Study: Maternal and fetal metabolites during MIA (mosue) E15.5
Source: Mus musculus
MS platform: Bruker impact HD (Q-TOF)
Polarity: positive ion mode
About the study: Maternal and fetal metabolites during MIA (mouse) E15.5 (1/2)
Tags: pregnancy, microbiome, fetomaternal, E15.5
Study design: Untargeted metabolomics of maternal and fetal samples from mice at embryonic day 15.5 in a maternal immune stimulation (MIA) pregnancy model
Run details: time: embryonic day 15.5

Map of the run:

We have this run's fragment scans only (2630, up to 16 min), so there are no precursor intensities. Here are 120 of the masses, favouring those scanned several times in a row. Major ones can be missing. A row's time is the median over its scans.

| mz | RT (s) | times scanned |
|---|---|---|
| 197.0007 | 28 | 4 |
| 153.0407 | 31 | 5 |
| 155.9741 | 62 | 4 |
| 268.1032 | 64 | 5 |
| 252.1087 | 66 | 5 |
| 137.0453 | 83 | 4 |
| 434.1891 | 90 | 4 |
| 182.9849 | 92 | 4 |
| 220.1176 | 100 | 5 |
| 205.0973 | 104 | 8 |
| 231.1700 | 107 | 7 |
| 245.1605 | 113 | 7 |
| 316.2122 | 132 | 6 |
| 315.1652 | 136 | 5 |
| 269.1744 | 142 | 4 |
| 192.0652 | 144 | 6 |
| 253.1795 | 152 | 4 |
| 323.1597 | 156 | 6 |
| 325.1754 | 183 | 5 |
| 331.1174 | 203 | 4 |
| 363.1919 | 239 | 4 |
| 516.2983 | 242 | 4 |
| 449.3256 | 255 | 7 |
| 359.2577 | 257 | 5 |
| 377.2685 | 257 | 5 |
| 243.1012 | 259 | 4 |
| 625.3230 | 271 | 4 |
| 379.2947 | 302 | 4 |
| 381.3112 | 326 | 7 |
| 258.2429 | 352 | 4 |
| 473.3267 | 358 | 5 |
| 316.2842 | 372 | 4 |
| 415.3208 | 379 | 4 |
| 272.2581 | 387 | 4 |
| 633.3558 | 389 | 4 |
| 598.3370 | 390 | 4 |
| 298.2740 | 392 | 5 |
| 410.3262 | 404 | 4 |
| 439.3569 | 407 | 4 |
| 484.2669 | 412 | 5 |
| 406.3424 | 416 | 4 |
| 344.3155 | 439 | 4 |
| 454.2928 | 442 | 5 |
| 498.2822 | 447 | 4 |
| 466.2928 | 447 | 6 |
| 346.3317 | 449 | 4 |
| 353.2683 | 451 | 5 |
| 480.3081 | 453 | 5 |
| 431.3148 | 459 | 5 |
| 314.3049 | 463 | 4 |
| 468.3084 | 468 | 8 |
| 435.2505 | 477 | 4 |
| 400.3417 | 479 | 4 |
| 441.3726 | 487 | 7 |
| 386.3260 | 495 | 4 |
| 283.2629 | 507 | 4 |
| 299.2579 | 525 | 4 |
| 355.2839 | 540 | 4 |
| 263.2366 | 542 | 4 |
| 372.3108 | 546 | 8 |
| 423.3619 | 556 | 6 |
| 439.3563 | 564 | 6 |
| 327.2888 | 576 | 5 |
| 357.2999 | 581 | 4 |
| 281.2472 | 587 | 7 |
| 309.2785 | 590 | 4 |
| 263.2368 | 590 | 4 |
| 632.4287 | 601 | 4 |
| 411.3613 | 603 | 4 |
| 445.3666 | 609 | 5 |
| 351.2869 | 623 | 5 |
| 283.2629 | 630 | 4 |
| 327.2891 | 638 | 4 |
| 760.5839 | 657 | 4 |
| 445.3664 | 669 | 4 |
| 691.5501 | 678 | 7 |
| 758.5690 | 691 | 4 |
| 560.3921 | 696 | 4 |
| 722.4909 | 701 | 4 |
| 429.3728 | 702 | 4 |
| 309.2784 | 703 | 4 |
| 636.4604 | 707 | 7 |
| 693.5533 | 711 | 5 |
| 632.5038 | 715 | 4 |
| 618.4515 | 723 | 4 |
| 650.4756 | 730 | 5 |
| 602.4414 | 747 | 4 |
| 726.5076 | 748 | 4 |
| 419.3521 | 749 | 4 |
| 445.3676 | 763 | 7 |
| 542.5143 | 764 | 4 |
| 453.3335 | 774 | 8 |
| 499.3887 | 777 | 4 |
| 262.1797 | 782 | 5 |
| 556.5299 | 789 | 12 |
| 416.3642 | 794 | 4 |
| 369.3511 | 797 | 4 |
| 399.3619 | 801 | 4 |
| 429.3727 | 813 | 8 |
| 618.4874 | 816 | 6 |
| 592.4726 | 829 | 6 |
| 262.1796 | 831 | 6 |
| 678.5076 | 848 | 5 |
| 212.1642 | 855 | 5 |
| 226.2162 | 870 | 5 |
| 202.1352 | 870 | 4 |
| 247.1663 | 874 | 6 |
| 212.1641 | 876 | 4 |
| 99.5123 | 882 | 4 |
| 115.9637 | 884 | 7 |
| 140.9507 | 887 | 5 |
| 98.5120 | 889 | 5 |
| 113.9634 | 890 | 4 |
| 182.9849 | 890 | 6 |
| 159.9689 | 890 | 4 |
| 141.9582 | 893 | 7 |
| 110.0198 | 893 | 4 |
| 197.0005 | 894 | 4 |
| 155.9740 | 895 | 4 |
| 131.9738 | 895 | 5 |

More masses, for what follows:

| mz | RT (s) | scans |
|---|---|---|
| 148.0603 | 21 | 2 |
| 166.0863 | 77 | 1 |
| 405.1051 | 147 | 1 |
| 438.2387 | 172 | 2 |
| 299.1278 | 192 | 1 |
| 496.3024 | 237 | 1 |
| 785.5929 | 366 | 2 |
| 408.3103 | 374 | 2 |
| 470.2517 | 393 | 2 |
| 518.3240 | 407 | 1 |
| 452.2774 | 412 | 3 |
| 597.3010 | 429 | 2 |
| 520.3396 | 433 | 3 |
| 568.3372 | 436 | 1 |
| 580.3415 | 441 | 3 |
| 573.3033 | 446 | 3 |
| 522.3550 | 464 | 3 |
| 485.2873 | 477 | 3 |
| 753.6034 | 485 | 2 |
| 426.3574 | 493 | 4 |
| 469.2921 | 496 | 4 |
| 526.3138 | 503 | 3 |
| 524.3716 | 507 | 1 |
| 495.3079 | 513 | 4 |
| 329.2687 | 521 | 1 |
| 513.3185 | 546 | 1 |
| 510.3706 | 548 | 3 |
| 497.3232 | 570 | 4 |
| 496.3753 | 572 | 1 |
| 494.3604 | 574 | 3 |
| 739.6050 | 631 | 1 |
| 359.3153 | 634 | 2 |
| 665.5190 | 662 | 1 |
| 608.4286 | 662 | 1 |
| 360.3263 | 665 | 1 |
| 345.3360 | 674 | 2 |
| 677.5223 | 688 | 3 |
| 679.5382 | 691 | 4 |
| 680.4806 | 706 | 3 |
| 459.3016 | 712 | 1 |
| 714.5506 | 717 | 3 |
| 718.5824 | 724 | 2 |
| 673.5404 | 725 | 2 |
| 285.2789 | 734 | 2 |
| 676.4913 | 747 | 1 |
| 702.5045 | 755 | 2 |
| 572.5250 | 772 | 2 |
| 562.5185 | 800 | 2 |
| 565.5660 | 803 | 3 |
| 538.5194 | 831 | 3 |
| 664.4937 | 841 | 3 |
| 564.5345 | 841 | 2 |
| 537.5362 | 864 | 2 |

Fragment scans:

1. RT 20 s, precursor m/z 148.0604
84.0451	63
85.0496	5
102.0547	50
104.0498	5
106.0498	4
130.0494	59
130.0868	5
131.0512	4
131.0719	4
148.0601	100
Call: [M+H]+, C5H9NO4, C(CC(=O)O)C(N)C(=O)O, glutamic acid [level 2].
Peak formulas, by exact mass: 84.0451: C4H6NO+; 102.0547: C4H8NO2+; 130.0494: C5H8NO3+; 148.0601: precursor

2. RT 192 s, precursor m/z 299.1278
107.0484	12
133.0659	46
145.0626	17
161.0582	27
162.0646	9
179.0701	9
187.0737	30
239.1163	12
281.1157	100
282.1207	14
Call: [M+H]+ of C18H18O4; best candidate, uncertain: Enterolactone, O=C1OCC(Cc2cccc(O)c2)C1Cc1cccc(O)c1.

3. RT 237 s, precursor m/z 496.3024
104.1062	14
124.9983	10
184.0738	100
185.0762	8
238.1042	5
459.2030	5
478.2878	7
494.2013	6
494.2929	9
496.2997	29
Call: Likely the lipid PC 15:0 (C23H46NO8P, [M+H]+). Confidence 0.75.
Peak formulas, by exact mass: 104.1062: C5H14NO+; 184.0738: C5H15NO4P+

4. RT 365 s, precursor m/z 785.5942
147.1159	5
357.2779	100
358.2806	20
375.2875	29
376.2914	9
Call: C24H40O4, seen as [2M+H]+. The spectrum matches Deoxycholic acid, CC(CCC(=O)O)C1CCC2C3CCC4CC(O)CCC4(C)C3CC(O)C12C (MSI level 2). The isomer Isodeoxycholic acid (CC(CCC(=O)O)C1CCC2C3C(O)CC4CCCCC4(C)C3CC(O)C12C) fits about as well.
Peak formulas, by exact mass: 147.1159: C11H15+; 357.2779: C24H37O2+; 375.2875: C24H39O3+

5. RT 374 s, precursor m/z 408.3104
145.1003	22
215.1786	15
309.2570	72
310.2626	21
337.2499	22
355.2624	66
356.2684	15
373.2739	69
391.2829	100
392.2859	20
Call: [M+NH4]+ of C24H38O4; best candidate, uncertain: 12-Ketolithocholic acid, CC(CCC(=O)O)C1CCC2C3CCC4CC(O)CCC4(C)C3CC(=O)C12C. Confidence 0.57.
Ranked candidates for C24H38O4 [M+NH4]+: 0.57 12-Ketolithocholic acid, CC(CCC(=O)O)C1CCC2C3CCC4CC(O)CCC4(C)C3CC(=O)C12C; 0.07 7beta-Hydroxy-12-oxo-5beta-cholan-24-oic Acid, CC(CCC(=O)O)C1CCC2C3C(O)CC4CCCCC4(C)C3CC(=O)C12C; 0.06 3a,7k-chenodeoxy-cholic-acid, CC(CCC(=O)O)C1CCC2C3C(=O)CC4CC(O)CCC4(C)C3CCC12C; 0.30 not listed
Peak formulas, by exact mass: 145.1003: C11H13+; 215.1786: C16H23+; 309.2570: C23H33+; 355.2624: C24H35O2+; 373.2739: C24H37O3+; 391.2829: C24H39O4+

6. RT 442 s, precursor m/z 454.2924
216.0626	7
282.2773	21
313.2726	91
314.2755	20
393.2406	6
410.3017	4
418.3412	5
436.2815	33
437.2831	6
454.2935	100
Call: lysophosphatidylethanolamine; LPE 16:0; C21H44NO7P; [M+H]+. Branching and the place of the chain on the backbone are not determined.
Peak formulas, by exact mass: 216.0626: C5H15NO6P+; 313.2726: C19H37O3+; 393.2406: C19H38O6P+; 410.3017: C20H45NO5P+; 436.2815: C21H43NO6P+; 454.2935: precursor

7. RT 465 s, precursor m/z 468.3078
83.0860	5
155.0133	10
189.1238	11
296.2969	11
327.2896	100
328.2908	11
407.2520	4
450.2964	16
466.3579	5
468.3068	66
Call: Lipid: LPE 17:0 (C22H46NO7P, [M+H]+).
Peak formulas, by exact mass: 83.0860: C6H11+; 327.2896: C20H39O3+; 450.2964: C22H45NO6P+; 468.3068: precursor

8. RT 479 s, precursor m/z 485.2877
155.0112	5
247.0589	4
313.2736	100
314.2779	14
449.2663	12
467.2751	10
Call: LPG 16:0, C22H45O9P, [M+H]+ (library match). (lysophosphatidylglycerol).
Peak formulas, by exact mass: 313.2736: C19H37O3+; 449.2663: C22H42O7P+

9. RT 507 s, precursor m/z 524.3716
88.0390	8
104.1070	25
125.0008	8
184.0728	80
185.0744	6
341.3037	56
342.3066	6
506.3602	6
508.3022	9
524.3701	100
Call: lysophosphatidylcholine; LPC 18:0; C26H54NO7P; [M+H]+. Branching and the place of the chain on the backbone are not determined.
Peak formulas, by exact mass: 88.0390: C3H6NO2+; 104.1070: C5H14NO+; 184.0728: C5H15NO4P+; 341.3037: C21H41O3+; 506.3602: C26H53NO6P+; 524.3701: precursor

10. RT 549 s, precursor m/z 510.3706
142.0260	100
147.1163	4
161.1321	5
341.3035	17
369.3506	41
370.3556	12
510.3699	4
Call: C29H52NO4P, [M+H]+: CC(C)CCCC(C)C1CCC2C3CC=C4CC(OP(=O)(O)OCCN)CCC4(C)C3CCC12C or an isomer (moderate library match).
Peak formulas, by exact mass: 142.0260: C2H9NO4P+; 147.1163: C11H15+; 161.1321: C12H17+; 369.3506: C27H45+; 510.3699: precursor

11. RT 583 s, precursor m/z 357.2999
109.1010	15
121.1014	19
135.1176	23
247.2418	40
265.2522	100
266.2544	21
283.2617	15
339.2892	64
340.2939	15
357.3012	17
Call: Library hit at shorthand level: MG 18:1 | C21H40O4 | [M+H]+. (monoacylglycerol).
Peak formulas, by exact mass: 109.1010: C8H13+; 121.1014: C9H13+; 247.2418: C18H31+; 265.2522: C18H33O+; 283.2617: C18H35O2+; 339.2892: C21H39O3+; 357.3012: precursor

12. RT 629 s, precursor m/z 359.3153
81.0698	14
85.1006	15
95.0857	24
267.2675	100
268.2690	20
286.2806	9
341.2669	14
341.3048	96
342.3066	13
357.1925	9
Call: Likely the lipid MG 18:0 (C21H42O4, [M+H]+). Confidence 0.79.
Peak formulas, by exact mass: 81.0698: C6H9+; 85.1006: C6H13+; 95.0857: C7H11+; 267.2675: C18H35O+; 341.3048: C21H41O3+

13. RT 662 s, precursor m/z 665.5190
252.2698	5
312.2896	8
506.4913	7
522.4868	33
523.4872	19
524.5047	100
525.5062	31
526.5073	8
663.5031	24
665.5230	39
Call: Tentatively the lipid PE-Cer 33:0;O3 (C35H73N2O7P, [M+H]+). Confidence 0.57.
Peak formulas, by exact mass: 312.2896: C19H38NO2+; 506.4913: C33H64NO2+; 522.4868: C33H64NO3+; 524.5047: C33H66NO3+; 665.5230: precursor

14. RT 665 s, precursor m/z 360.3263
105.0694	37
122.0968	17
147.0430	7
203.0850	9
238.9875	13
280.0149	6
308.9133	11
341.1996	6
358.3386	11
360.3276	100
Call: Likely C16 0 N-Acyl 2-phenylethylamine, CCCCCCCCCCCCCCCC(=O)NCCc1ccccc1 or a close isomer (C24H41NO, [M+H]+).

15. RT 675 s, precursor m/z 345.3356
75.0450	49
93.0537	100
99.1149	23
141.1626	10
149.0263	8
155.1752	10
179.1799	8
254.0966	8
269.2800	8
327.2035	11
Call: Lipid MG O-18:0 (C21H44O3, [M+H]+); chains and positions are not fixed. Confidence 0.93.
Peak formulas, by exact mass: 93.0537: C3H9O3+; 141.1626: C10H21+; 179.1799: C13H23+

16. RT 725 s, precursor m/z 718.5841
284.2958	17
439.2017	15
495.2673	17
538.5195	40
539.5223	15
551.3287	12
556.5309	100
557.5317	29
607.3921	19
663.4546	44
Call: Lipid HexCer 34:0;O3 (C40H79NO9, [M+H]+); chains and positions are not fixed.

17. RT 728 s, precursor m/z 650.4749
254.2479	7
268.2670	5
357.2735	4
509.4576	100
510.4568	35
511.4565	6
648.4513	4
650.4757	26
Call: Lipid: PE 29:0 (C34H68NO8P, [M+H]+).
Peak formulas, by exact mass: 254.2479: C16H32NO+; 650.4757: precursor

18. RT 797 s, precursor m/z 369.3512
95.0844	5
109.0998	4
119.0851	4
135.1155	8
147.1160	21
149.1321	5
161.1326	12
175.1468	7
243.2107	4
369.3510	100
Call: Tentatively Cholesterol, CC(C)CCCC(C)C1CCC2C3CC=C4CC(O)CCC4(C)C3CCC12C or a related isomer (C27H46O, [M+H-H2O]+). Confidence 0.61.
Ranked candidates for C27H46O [M+H-H2O]+: 0.30 Cholesterol, CC(C)CCCC(C)C1CCC2C3CC=C4CC(O)CCC4(C)C3CCC12C; 0.70 not listed
Peak formulas, by exact mass: 95.0844: C7H11+; 119.0851: C9H11+; 147.1160: C11H15+; 149.1321: C11H17+; 161.1326: C12H17+; 175.1468: C13H19+; 243.2107: C18H27+; 369.3510: precursor

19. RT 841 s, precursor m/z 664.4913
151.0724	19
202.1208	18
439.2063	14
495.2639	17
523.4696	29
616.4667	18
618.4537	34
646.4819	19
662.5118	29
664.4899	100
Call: [M+H]+ of PE 30:0, C35H70NO8P (rule-based lipid annotation). Sum composition; the individual chains are not resolved.
Peak formulas, by exact mass: 523.4696: C33H63O4+; 646.4819: C35H69NO7P+; 664.4899: precursor

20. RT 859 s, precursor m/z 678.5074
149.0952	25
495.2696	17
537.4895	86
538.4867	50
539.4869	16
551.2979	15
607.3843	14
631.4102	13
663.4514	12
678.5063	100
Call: PE 31:0, C36H72NO8P, [M+H]+; phosphatidylethanolamine by its class-specific fragments.
Peak formulas, by exact mass: 149.0952: C10H13O+; 678.5063: precursor

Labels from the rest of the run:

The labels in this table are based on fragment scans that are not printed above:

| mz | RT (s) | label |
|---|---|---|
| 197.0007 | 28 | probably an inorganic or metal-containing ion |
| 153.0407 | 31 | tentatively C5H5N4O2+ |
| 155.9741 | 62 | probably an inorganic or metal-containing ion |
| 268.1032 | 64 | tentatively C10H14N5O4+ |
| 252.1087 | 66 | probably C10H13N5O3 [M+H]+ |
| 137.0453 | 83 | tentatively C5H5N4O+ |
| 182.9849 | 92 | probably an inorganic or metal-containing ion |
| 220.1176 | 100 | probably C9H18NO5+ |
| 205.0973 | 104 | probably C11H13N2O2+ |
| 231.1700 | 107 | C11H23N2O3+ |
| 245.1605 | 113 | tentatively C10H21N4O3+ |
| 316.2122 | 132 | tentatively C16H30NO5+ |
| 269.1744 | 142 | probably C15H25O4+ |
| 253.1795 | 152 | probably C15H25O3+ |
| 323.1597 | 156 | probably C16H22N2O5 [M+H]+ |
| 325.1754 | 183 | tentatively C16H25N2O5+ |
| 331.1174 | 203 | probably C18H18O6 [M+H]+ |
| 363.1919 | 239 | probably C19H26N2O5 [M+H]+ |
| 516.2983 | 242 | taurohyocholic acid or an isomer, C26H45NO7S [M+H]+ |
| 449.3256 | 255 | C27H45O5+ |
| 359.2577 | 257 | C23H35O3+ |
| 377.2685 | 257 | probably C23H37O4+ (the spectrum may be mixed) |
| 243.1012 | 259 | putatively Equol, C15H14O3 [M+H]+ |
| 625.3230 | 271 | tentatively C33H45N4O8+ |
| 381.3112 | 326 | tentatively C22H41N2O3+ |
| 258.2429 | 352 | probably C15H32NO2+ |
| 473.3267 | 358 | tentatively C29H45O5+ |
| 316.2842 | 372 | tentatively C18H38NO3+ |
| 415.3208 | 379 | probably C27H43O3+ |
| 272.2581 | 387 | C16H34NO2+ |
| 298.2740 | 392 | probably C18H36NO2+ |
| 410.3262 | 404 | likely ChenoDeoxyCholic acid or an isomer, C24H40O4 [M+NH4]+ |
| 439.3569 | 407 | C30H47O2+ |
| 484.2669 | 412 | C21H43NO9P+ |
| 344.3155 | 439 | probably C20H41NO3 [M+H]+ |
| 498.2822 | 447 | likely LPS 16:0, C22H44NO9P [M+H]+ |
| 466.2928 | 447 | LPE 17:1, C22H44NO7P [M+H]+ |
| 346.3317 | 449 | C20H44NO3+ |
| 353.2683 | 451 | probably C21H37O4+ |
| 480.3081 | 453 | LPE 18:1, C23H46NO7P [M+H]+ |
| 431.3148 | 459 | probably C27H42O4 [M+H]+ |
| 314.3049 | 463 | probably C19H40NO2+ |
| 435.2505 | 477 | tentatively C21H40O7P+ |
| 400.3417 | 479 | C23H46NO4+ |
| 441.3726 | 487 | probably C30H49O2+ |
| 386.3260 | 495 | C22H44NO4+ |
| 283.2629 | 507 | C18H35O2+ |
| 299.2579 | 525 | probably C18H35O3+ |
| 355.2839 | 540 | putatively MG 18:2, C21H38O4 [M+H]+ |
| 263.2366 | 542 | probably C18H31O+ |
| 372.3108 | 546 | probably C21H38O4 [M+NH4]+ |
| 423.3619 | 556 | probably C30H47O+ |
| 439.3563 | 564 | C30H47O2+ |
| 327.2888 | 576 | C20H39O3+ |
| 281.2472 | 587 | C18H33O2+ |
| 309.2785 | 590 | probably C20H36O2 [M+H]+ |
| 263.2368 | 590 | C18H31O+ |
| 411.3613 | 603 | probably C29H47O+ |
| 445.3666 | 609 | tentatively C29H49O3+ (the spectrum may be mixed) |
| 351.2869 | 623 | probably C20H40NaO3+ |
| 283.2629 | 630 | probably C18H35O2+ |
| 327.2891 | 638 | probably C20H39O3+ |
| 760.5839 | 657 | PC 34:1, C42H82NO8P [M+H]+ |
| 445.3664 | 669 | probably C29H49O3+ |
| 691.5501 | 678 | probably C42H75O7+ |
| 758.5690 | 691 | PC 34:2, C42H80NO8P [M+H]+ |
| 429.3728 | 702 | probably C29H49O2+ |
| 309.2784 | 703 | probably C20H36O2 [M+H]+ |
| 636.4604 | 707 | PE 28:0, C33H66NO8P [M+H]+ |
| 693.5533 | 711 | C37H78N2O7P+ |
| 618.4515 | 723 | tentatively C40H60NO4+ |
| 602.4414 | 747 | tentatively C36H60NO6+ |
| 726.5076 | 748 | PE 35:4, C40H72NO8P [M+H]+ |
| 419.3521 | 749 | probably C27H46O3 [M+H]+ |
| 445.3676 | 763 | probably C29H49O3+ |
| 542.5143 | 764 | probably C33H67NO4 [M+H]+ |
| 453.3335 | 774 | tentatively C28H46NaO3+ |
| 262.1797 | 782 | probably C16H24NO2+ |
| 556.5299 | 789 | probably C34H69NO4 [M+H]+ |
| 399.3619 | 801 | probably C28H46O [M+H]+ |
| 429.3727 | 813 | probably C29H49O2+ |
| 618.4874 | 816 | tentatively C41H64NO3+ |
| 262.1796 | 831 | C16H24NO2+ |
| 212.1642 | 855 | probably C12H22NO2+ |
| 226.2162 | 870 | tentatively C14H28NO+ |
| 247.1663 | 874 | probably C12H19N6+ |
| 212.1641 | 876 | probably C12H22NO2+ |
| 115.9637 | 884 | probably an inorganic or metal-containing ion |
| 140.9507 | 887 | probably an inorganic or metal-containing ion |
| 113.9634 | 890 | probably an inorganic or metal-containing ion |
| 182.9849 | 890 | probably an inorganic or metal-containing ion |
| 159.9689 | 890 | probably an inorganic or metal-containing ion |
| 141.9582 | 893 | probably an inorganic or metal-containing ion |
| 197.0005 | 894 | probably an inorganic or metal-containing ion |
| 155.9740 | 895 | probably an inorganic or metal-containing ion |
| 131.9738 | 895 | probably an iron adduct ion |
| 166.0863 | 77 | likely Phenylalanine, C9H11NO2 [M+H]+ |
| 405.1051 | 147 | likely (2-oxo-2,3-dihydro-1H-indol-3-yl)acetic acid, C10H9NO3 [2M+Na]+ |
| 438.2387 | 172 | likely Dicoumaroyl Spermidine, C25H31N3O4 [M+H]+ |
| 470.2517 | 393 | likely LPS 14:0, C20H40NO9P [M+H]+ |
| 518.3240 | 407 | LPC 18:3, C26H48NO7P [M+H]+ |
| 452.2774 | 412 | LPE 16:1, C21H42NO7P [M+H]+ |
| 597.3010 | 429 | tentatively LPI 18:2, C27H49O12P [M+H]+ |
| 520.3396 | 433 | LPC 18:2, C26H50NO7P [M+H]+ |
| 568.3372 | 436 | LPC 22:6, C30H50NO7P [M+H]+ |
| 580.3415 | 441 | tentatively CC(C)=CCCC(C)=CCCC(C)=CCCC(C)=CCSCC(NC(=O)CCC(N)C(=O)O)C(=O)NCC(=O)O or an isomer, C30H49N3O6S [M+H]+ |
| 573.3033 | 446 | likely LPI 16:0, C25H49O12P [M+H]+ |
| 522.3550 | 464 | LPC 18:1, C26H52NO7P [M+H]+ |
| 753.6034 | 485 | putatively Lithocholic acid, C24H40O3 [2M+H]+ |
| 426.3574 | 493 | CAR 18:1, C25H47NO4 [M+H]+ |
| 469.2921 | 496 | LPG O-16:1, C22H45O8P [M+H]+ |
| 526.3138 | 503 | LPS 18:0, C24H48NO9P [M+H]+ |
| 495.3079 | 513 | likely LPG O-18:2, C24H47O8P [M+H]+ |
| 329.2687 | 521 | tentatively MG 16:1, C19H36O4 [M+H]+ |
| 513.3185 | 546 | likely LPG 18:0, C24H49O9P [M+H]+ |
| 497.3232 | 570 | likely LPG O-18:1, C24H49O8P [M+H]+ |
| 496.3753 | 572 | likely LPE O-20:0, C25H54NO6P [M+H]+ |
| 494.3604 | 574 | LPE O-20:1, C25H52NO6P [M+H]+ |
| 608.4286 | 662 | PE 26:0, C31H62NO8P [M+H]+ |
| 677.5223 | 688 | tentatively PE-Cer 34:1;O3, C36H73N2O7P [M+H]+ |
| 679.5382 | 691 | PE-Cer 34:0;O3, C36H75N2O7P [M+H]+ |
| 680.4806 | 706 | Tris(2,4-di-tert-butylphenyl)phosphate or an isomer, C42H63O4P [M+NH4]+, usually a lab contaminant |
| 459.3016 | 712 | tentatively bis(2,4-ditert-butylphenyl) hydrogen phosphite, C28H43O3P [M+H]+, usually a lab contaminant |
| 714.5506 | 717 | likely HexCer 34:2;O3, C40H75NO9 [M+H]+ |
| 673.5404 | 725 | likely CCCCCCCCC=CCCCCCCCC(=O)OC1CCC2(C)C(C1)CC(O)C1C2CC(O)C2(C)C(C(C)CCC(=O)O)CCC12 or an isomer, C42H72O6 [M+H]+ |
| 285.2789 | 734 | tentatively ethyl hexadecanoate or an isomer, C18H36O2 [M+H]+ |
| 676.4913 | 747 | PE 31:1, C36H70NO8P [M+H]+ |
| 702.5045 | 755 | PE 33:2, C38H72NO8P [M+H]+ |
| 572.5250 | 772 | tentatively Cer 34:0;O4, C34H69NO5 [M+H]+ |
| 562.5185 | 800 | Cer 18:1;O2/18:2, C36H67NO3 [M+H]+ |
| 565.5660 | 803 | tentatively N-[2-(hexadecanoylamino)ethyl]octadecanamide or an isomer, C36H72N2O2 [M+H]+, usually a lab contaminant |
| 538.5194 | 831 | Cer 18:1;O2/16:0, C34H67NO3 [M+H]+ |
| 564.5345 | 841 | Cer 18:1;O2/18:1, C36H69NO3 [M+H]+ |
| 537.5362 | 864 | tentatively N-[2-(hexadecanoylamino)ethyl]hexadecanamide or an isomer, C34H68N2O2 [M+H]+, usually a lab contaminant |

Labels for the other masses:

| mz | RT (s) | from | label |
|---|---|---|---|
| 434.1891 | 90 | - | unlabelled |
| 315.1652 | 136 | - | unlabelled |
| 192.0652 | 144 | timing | probably [M+H]+ of the molecule that gives 405.1051 (likely (2-oxo-2,3-dihydro-1H-indol-3-yl)acetic acid) |
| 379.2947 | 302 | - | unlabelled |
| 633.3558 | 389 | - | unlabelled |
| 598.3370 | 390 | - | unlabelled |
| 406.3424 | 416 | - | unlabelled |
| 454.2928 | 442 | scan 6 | LPE 16:0, C21H44NO7P [M+H]+ |
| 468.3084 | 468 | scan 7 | LPE 17:0, C22H46NO7P [M+H]+ |
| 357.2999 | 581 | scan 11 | putatively MG 18:1, C21H40O4 [M+H]+ |
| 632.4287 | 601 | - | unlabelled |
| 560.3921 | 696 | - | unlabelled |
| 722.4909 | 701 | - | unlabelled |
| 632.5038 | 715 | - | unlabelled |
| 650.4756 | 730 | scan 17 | PE 29:0, C34H68NO8P [M+H]+ |
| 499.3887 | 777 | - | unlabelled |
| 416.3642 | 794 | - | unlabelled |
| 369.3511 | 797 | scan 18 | tentatively Cholesterol or an isomer, C27H46O [M+H-H2O]+ |
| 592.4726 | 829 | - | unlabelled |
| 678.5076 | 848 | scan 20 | PE 31:0, C36H72NO8P [M+H]+ |
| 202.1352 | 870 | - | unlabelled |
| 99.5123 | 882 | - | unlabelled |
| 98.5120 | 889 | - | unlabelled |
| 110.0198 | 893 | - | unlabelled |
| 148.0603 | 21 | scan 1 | putatively glutamic acid, C5H9NO4 [M+H]+ |
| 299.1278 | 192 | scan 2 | tentatively Enterolactone, C18H18O4 [M+H]+ |
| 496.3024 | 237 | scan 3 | likely PC 15:0, C23H46NO8P [M+H]+ |
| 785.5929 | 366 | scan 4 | putatively Deoxycholic acid or an isomer, C24H40O4 [2M+H]+ |
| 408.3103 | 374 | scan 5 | tentatively 12-Ketolithocholic acid, C24H38O4 [M+NH4]+ |
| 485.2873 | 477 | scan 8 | putatively LPG 16:0, C22H45O9P [M+H]+ |
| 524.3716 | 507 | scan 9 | LPC 18:0, C26H54NO7P [M+H]+ |
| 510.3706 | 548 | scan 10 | tentatively CC(C)CCCC(C)C1CCC2C3CC=C4CC(OP(=O)(O)OCCN)CCC4(C)C3CCC12C or an isomer, C29H52NO4P [M+H]+ |
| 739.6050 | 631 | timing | probably [2M+Na]+ of the molecule that gives 359.3153 (likely MG 18:0) |
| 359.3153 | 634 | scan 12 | likely MG 18:0, C21H42O4 [M+H]+ |
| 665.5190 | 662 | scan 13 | tentatively PE-Cer 33:0;O3, C35H73N2O7P [M+H]+ |
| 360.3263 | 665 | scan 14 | likely C16 0 N-Acyl 2-phenylethylamine or an isomer, C24H41NO [M+H]+ |
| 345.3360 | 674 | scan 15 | MG O-18:0, C21H44O3 [M+H]+ |
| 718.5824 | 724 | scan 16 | likely HexCer 34:0;O3, C40H79NO9 [M+H]+ |
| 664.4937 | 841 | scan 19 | PE 30:0, C35H70NO8P [M+H]+ |

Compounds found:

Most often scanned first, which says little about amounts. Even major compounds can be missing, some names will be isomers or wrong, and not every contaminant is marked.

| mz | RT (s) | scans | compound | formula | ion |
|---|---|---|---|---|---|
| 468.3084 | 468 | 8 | LPE 17:0 | C22H46NO7P | [M+H]+ |
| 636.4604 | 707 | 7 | PE 28:0 | C33H66NO8P | [M+H]+ |
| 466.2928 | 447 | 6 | LPE 17:1 | C22H44NO7P | [M+H]+ |
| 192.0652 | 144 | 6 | likely (2-oxo-2,3-dihydro-1H-indol-3-yl)acetic acid | C10H9NO3 | probably [M+H]+ |
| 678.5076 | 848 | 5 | PE 31:0 | C36H72NO8P | [M+H]+ |
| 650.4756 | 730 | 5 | PE 29:0 | C34H68NO8P | [M+H]+ |
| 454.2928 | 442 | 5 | LPE 16:0 | C21H44NO7P | [M+H]+ |
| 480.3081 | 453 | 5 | LPE 18:1 | C23H46NO7P | [M+H]+ |
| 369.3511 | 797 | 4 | tentatively Cholesterol or an isomer | C27H46O | [M+H-H2O]+ |
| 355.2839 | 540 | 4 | putatively MG 18:2 | C21H38O4 | [M+H]+ |
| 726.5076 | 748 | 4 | PE 35:4 | C40H72NO8P | [M+H]+ |
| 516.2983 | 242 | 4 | taurohyocholic acid or an isomer | C26H45NO7S | [M+H]+ |
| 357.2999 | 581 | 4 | putatively MG 18:1 | C21H40O4 | [M+H]+ |
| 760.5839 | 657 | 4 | PC 34:1 | C42H82NO8P | [M+H]+ |
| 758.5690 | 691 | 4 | PC 34:2 | C42H80NO8P | [M+H]+ |
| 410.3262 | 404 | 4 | likely ChenoDeoxyCholic acid or an isomer | C24H40O4 | [M+NH4]+ |
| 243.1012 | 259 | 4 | putatively Equol | C15H14O3 | [M+H]+ |
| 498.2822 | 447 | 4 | likely LPS 16:0 | C22H44NO9P | [M+H]+ |
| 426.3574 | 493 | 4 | CAR 18:1 | C25H47NO4 | [M+H]+ |
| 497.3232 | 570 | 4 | likely LPG O-18:1 | C24H49O8P | [M+H]+ |
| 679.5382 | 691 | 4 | PE-Cer 34:0;O3 | C36H75N2O7P | [M+H]+ |
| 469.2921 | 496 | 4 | LPG O-16:1 | C22H45O8P | [M+H]+ |
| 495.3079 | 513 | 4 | likely LPG O-18:2 | C24H47O8P | [M+H]+ |
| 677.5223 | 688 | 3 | tentatively PE-Cer 34:1;O3 | C36H73N2O7P | [M+H]+ |
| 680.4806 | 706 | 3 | Tris(2,4-di-tert-butylphenyl)phosphate or an isomer, usually a lab contaminant | C42H63O4P | [M+NH4]+ |
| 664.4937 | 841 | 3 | PE 30:0 | C35H70NO8P | [M+H]+ |
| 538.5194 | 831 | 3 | Cer 18:1;O2/16:0 | C34H67NO3 | [M+H]+ |
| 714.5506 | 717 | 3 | likely HexCer 34:2;O3 | C40H75NO9 | [M+H]+ |
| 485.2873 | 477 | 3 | putatively LPG 16:0 | C22H45O9P | [M+H]+ |
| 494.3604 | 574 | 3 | LPE O-20:1 | C25H52NO6P | [M+H]+ |
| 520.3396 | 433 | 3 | LPC 18:2 | C26H50NO7P | [M+H]+ |
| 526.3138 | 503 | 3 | LPS 18:0 | C24H48NO9P | [M+H]+ |
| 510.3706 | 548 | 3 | tentatively CC(C)CCCC(C)C1CCC2C3CC=C4CC(OP(=O)(O)OCCN)CCC4(C)C3CCC12C or an isomer | C29H52NO4P | [M+H]+ |
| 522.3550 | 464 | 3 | LPC 18:1 | C26H52NO7P | [M+H]+ |
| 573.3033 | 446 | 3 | likely LPI 16:0 | C25H49O12P | [M+H]+ |
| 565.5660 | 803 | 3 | tentatively N-[2-(hexadecanoylamino)ethyl]octadecanamide or an isomer, usually a lab contaminant | C36H72N2O2 | [M+H]+ |
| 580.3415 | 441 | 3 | tentatively CC(C)=CCCC(C)=CCCC(C)=CCCC(C)=CCSCC(NC(=O)CCC(N)C(=O)O)C(=O)NCC(=O)O or an isomer | C30H49N3O6S | [M+H]+ |
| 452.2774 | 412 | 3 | LPE 16:1 | C21H42NO7P | [M+H]+ |
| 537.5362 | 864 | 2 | tentatively N-[2-(hexadecanoylamino)ethyl]hexadecanamide or an isomer, usually a lab contaminant | C34H68N2O2 | [M+H]+ |
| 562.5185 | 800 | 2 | Cer 18:1;O2/18:2 | C36H67NO3 | [M+H]+ |
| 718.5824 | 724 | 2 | likely HexCer 34:0;O3 | C40H79NO9 | [M+H]+ |
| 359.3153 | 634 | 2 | likely MG 18:0 | C21H42O4 | [M+H]+ |
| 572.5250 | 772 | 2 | tentatively Cer 34:0;O4 | C34H69NO5 | [M+H]+ |
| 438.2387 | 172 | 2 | likely Dicoumaroyl Spermidine | C25H31N3O4 | [M+H]+ |
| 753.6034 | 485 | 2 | putatively Lithocholic acid | C24H40O3 | [2M+H]+ |
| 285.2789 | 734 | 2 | tentatively ethyl hexadecanoate or an isomer | C18H36O2 | [M+H]+ |
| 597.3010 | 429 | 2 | tentatively LPI 18:2 | C27H49O12P | [M+H]+ |
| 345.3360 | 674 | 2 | MG O-18:0 | C21H44O3 | [M+H]+ |
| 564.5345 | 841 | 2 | Cer 18:1;O2/18:1 | C36H69NO3 | [M+H]+ |
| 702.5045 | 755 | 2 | PE 33:2 | C38H72NO8P | [M+H]+ |
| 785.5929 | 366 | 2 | putatively Deoxycholic acid or an isomer | C24H40O4 | [2M+H]+ |
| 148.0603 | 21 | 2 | putatively glutamic acid | C5H9NO4 | [M+H]+ |
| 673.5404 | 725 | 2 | likely CCCCCCCCC=CCCCCCCCC(=O)OC1CCC2(C)C(C1)CC(O)C1C2CC(O)C2(C)C(C(C)CCC(=O)O)CCC12 or an isomer | C42H72O6 | [M+H]+ |
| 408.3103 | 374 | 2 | tentatively 12-Ketolithocholic acid | C24H38O4 | [M+NH4]+ |
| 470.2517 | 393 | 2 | likely LPS 14:0 | C20H40NO9P | [M+H]+ |
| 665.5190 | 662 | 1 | tentatively PE-Cer 33:0;O3 | C35H73N2O7P | [M+H]+ |
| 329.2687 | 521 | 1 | tentatively MG 16:1 | C19H36O4 | [M+H]+ |
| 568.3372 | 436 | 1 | LPC 22:6 | C30H50NO7P | [M+H]+ |
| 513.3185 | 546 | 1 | likely LPG 18:0 | C24H49O9P | [M+H]+ |
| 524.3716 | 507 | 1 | LPC 18:0 | C26H54NO7P | [M+H]+ |
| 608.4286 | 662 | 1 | PE 26:0 | C31H62NO8P | [M+H]+ |
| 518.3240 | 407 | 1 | LPC 18:3 | C26H48NO7P | [M+H]+ |
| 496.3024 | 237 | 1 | likely PC 15:0 | C23H46NO8P | [M+H]+ |
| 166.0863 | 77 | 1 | likely Phenylalanine | C9H11NO2 | [M+H]+ |
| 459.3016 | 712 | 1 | tentatively bis(2,4-ditert-butylphenyl) hydrogen phosphite, usually a lab contaminant | C28H43O3P | [M+H]+ |
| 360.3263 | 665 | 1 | likely C16 0 N-Acyl 2-phenylethylamine or an isomer | C24H41NO | [M+H]+ |
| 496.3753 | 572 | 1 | likely LPE O-20:0 | C25H54NO6P | [M+H]+ |
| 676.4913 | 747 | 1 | PE 31:1 | C36H70NO8P | [M+H]+ |
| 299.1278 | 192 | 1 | tentatively Enterolactone | C18H18O4 | [M+H]+ |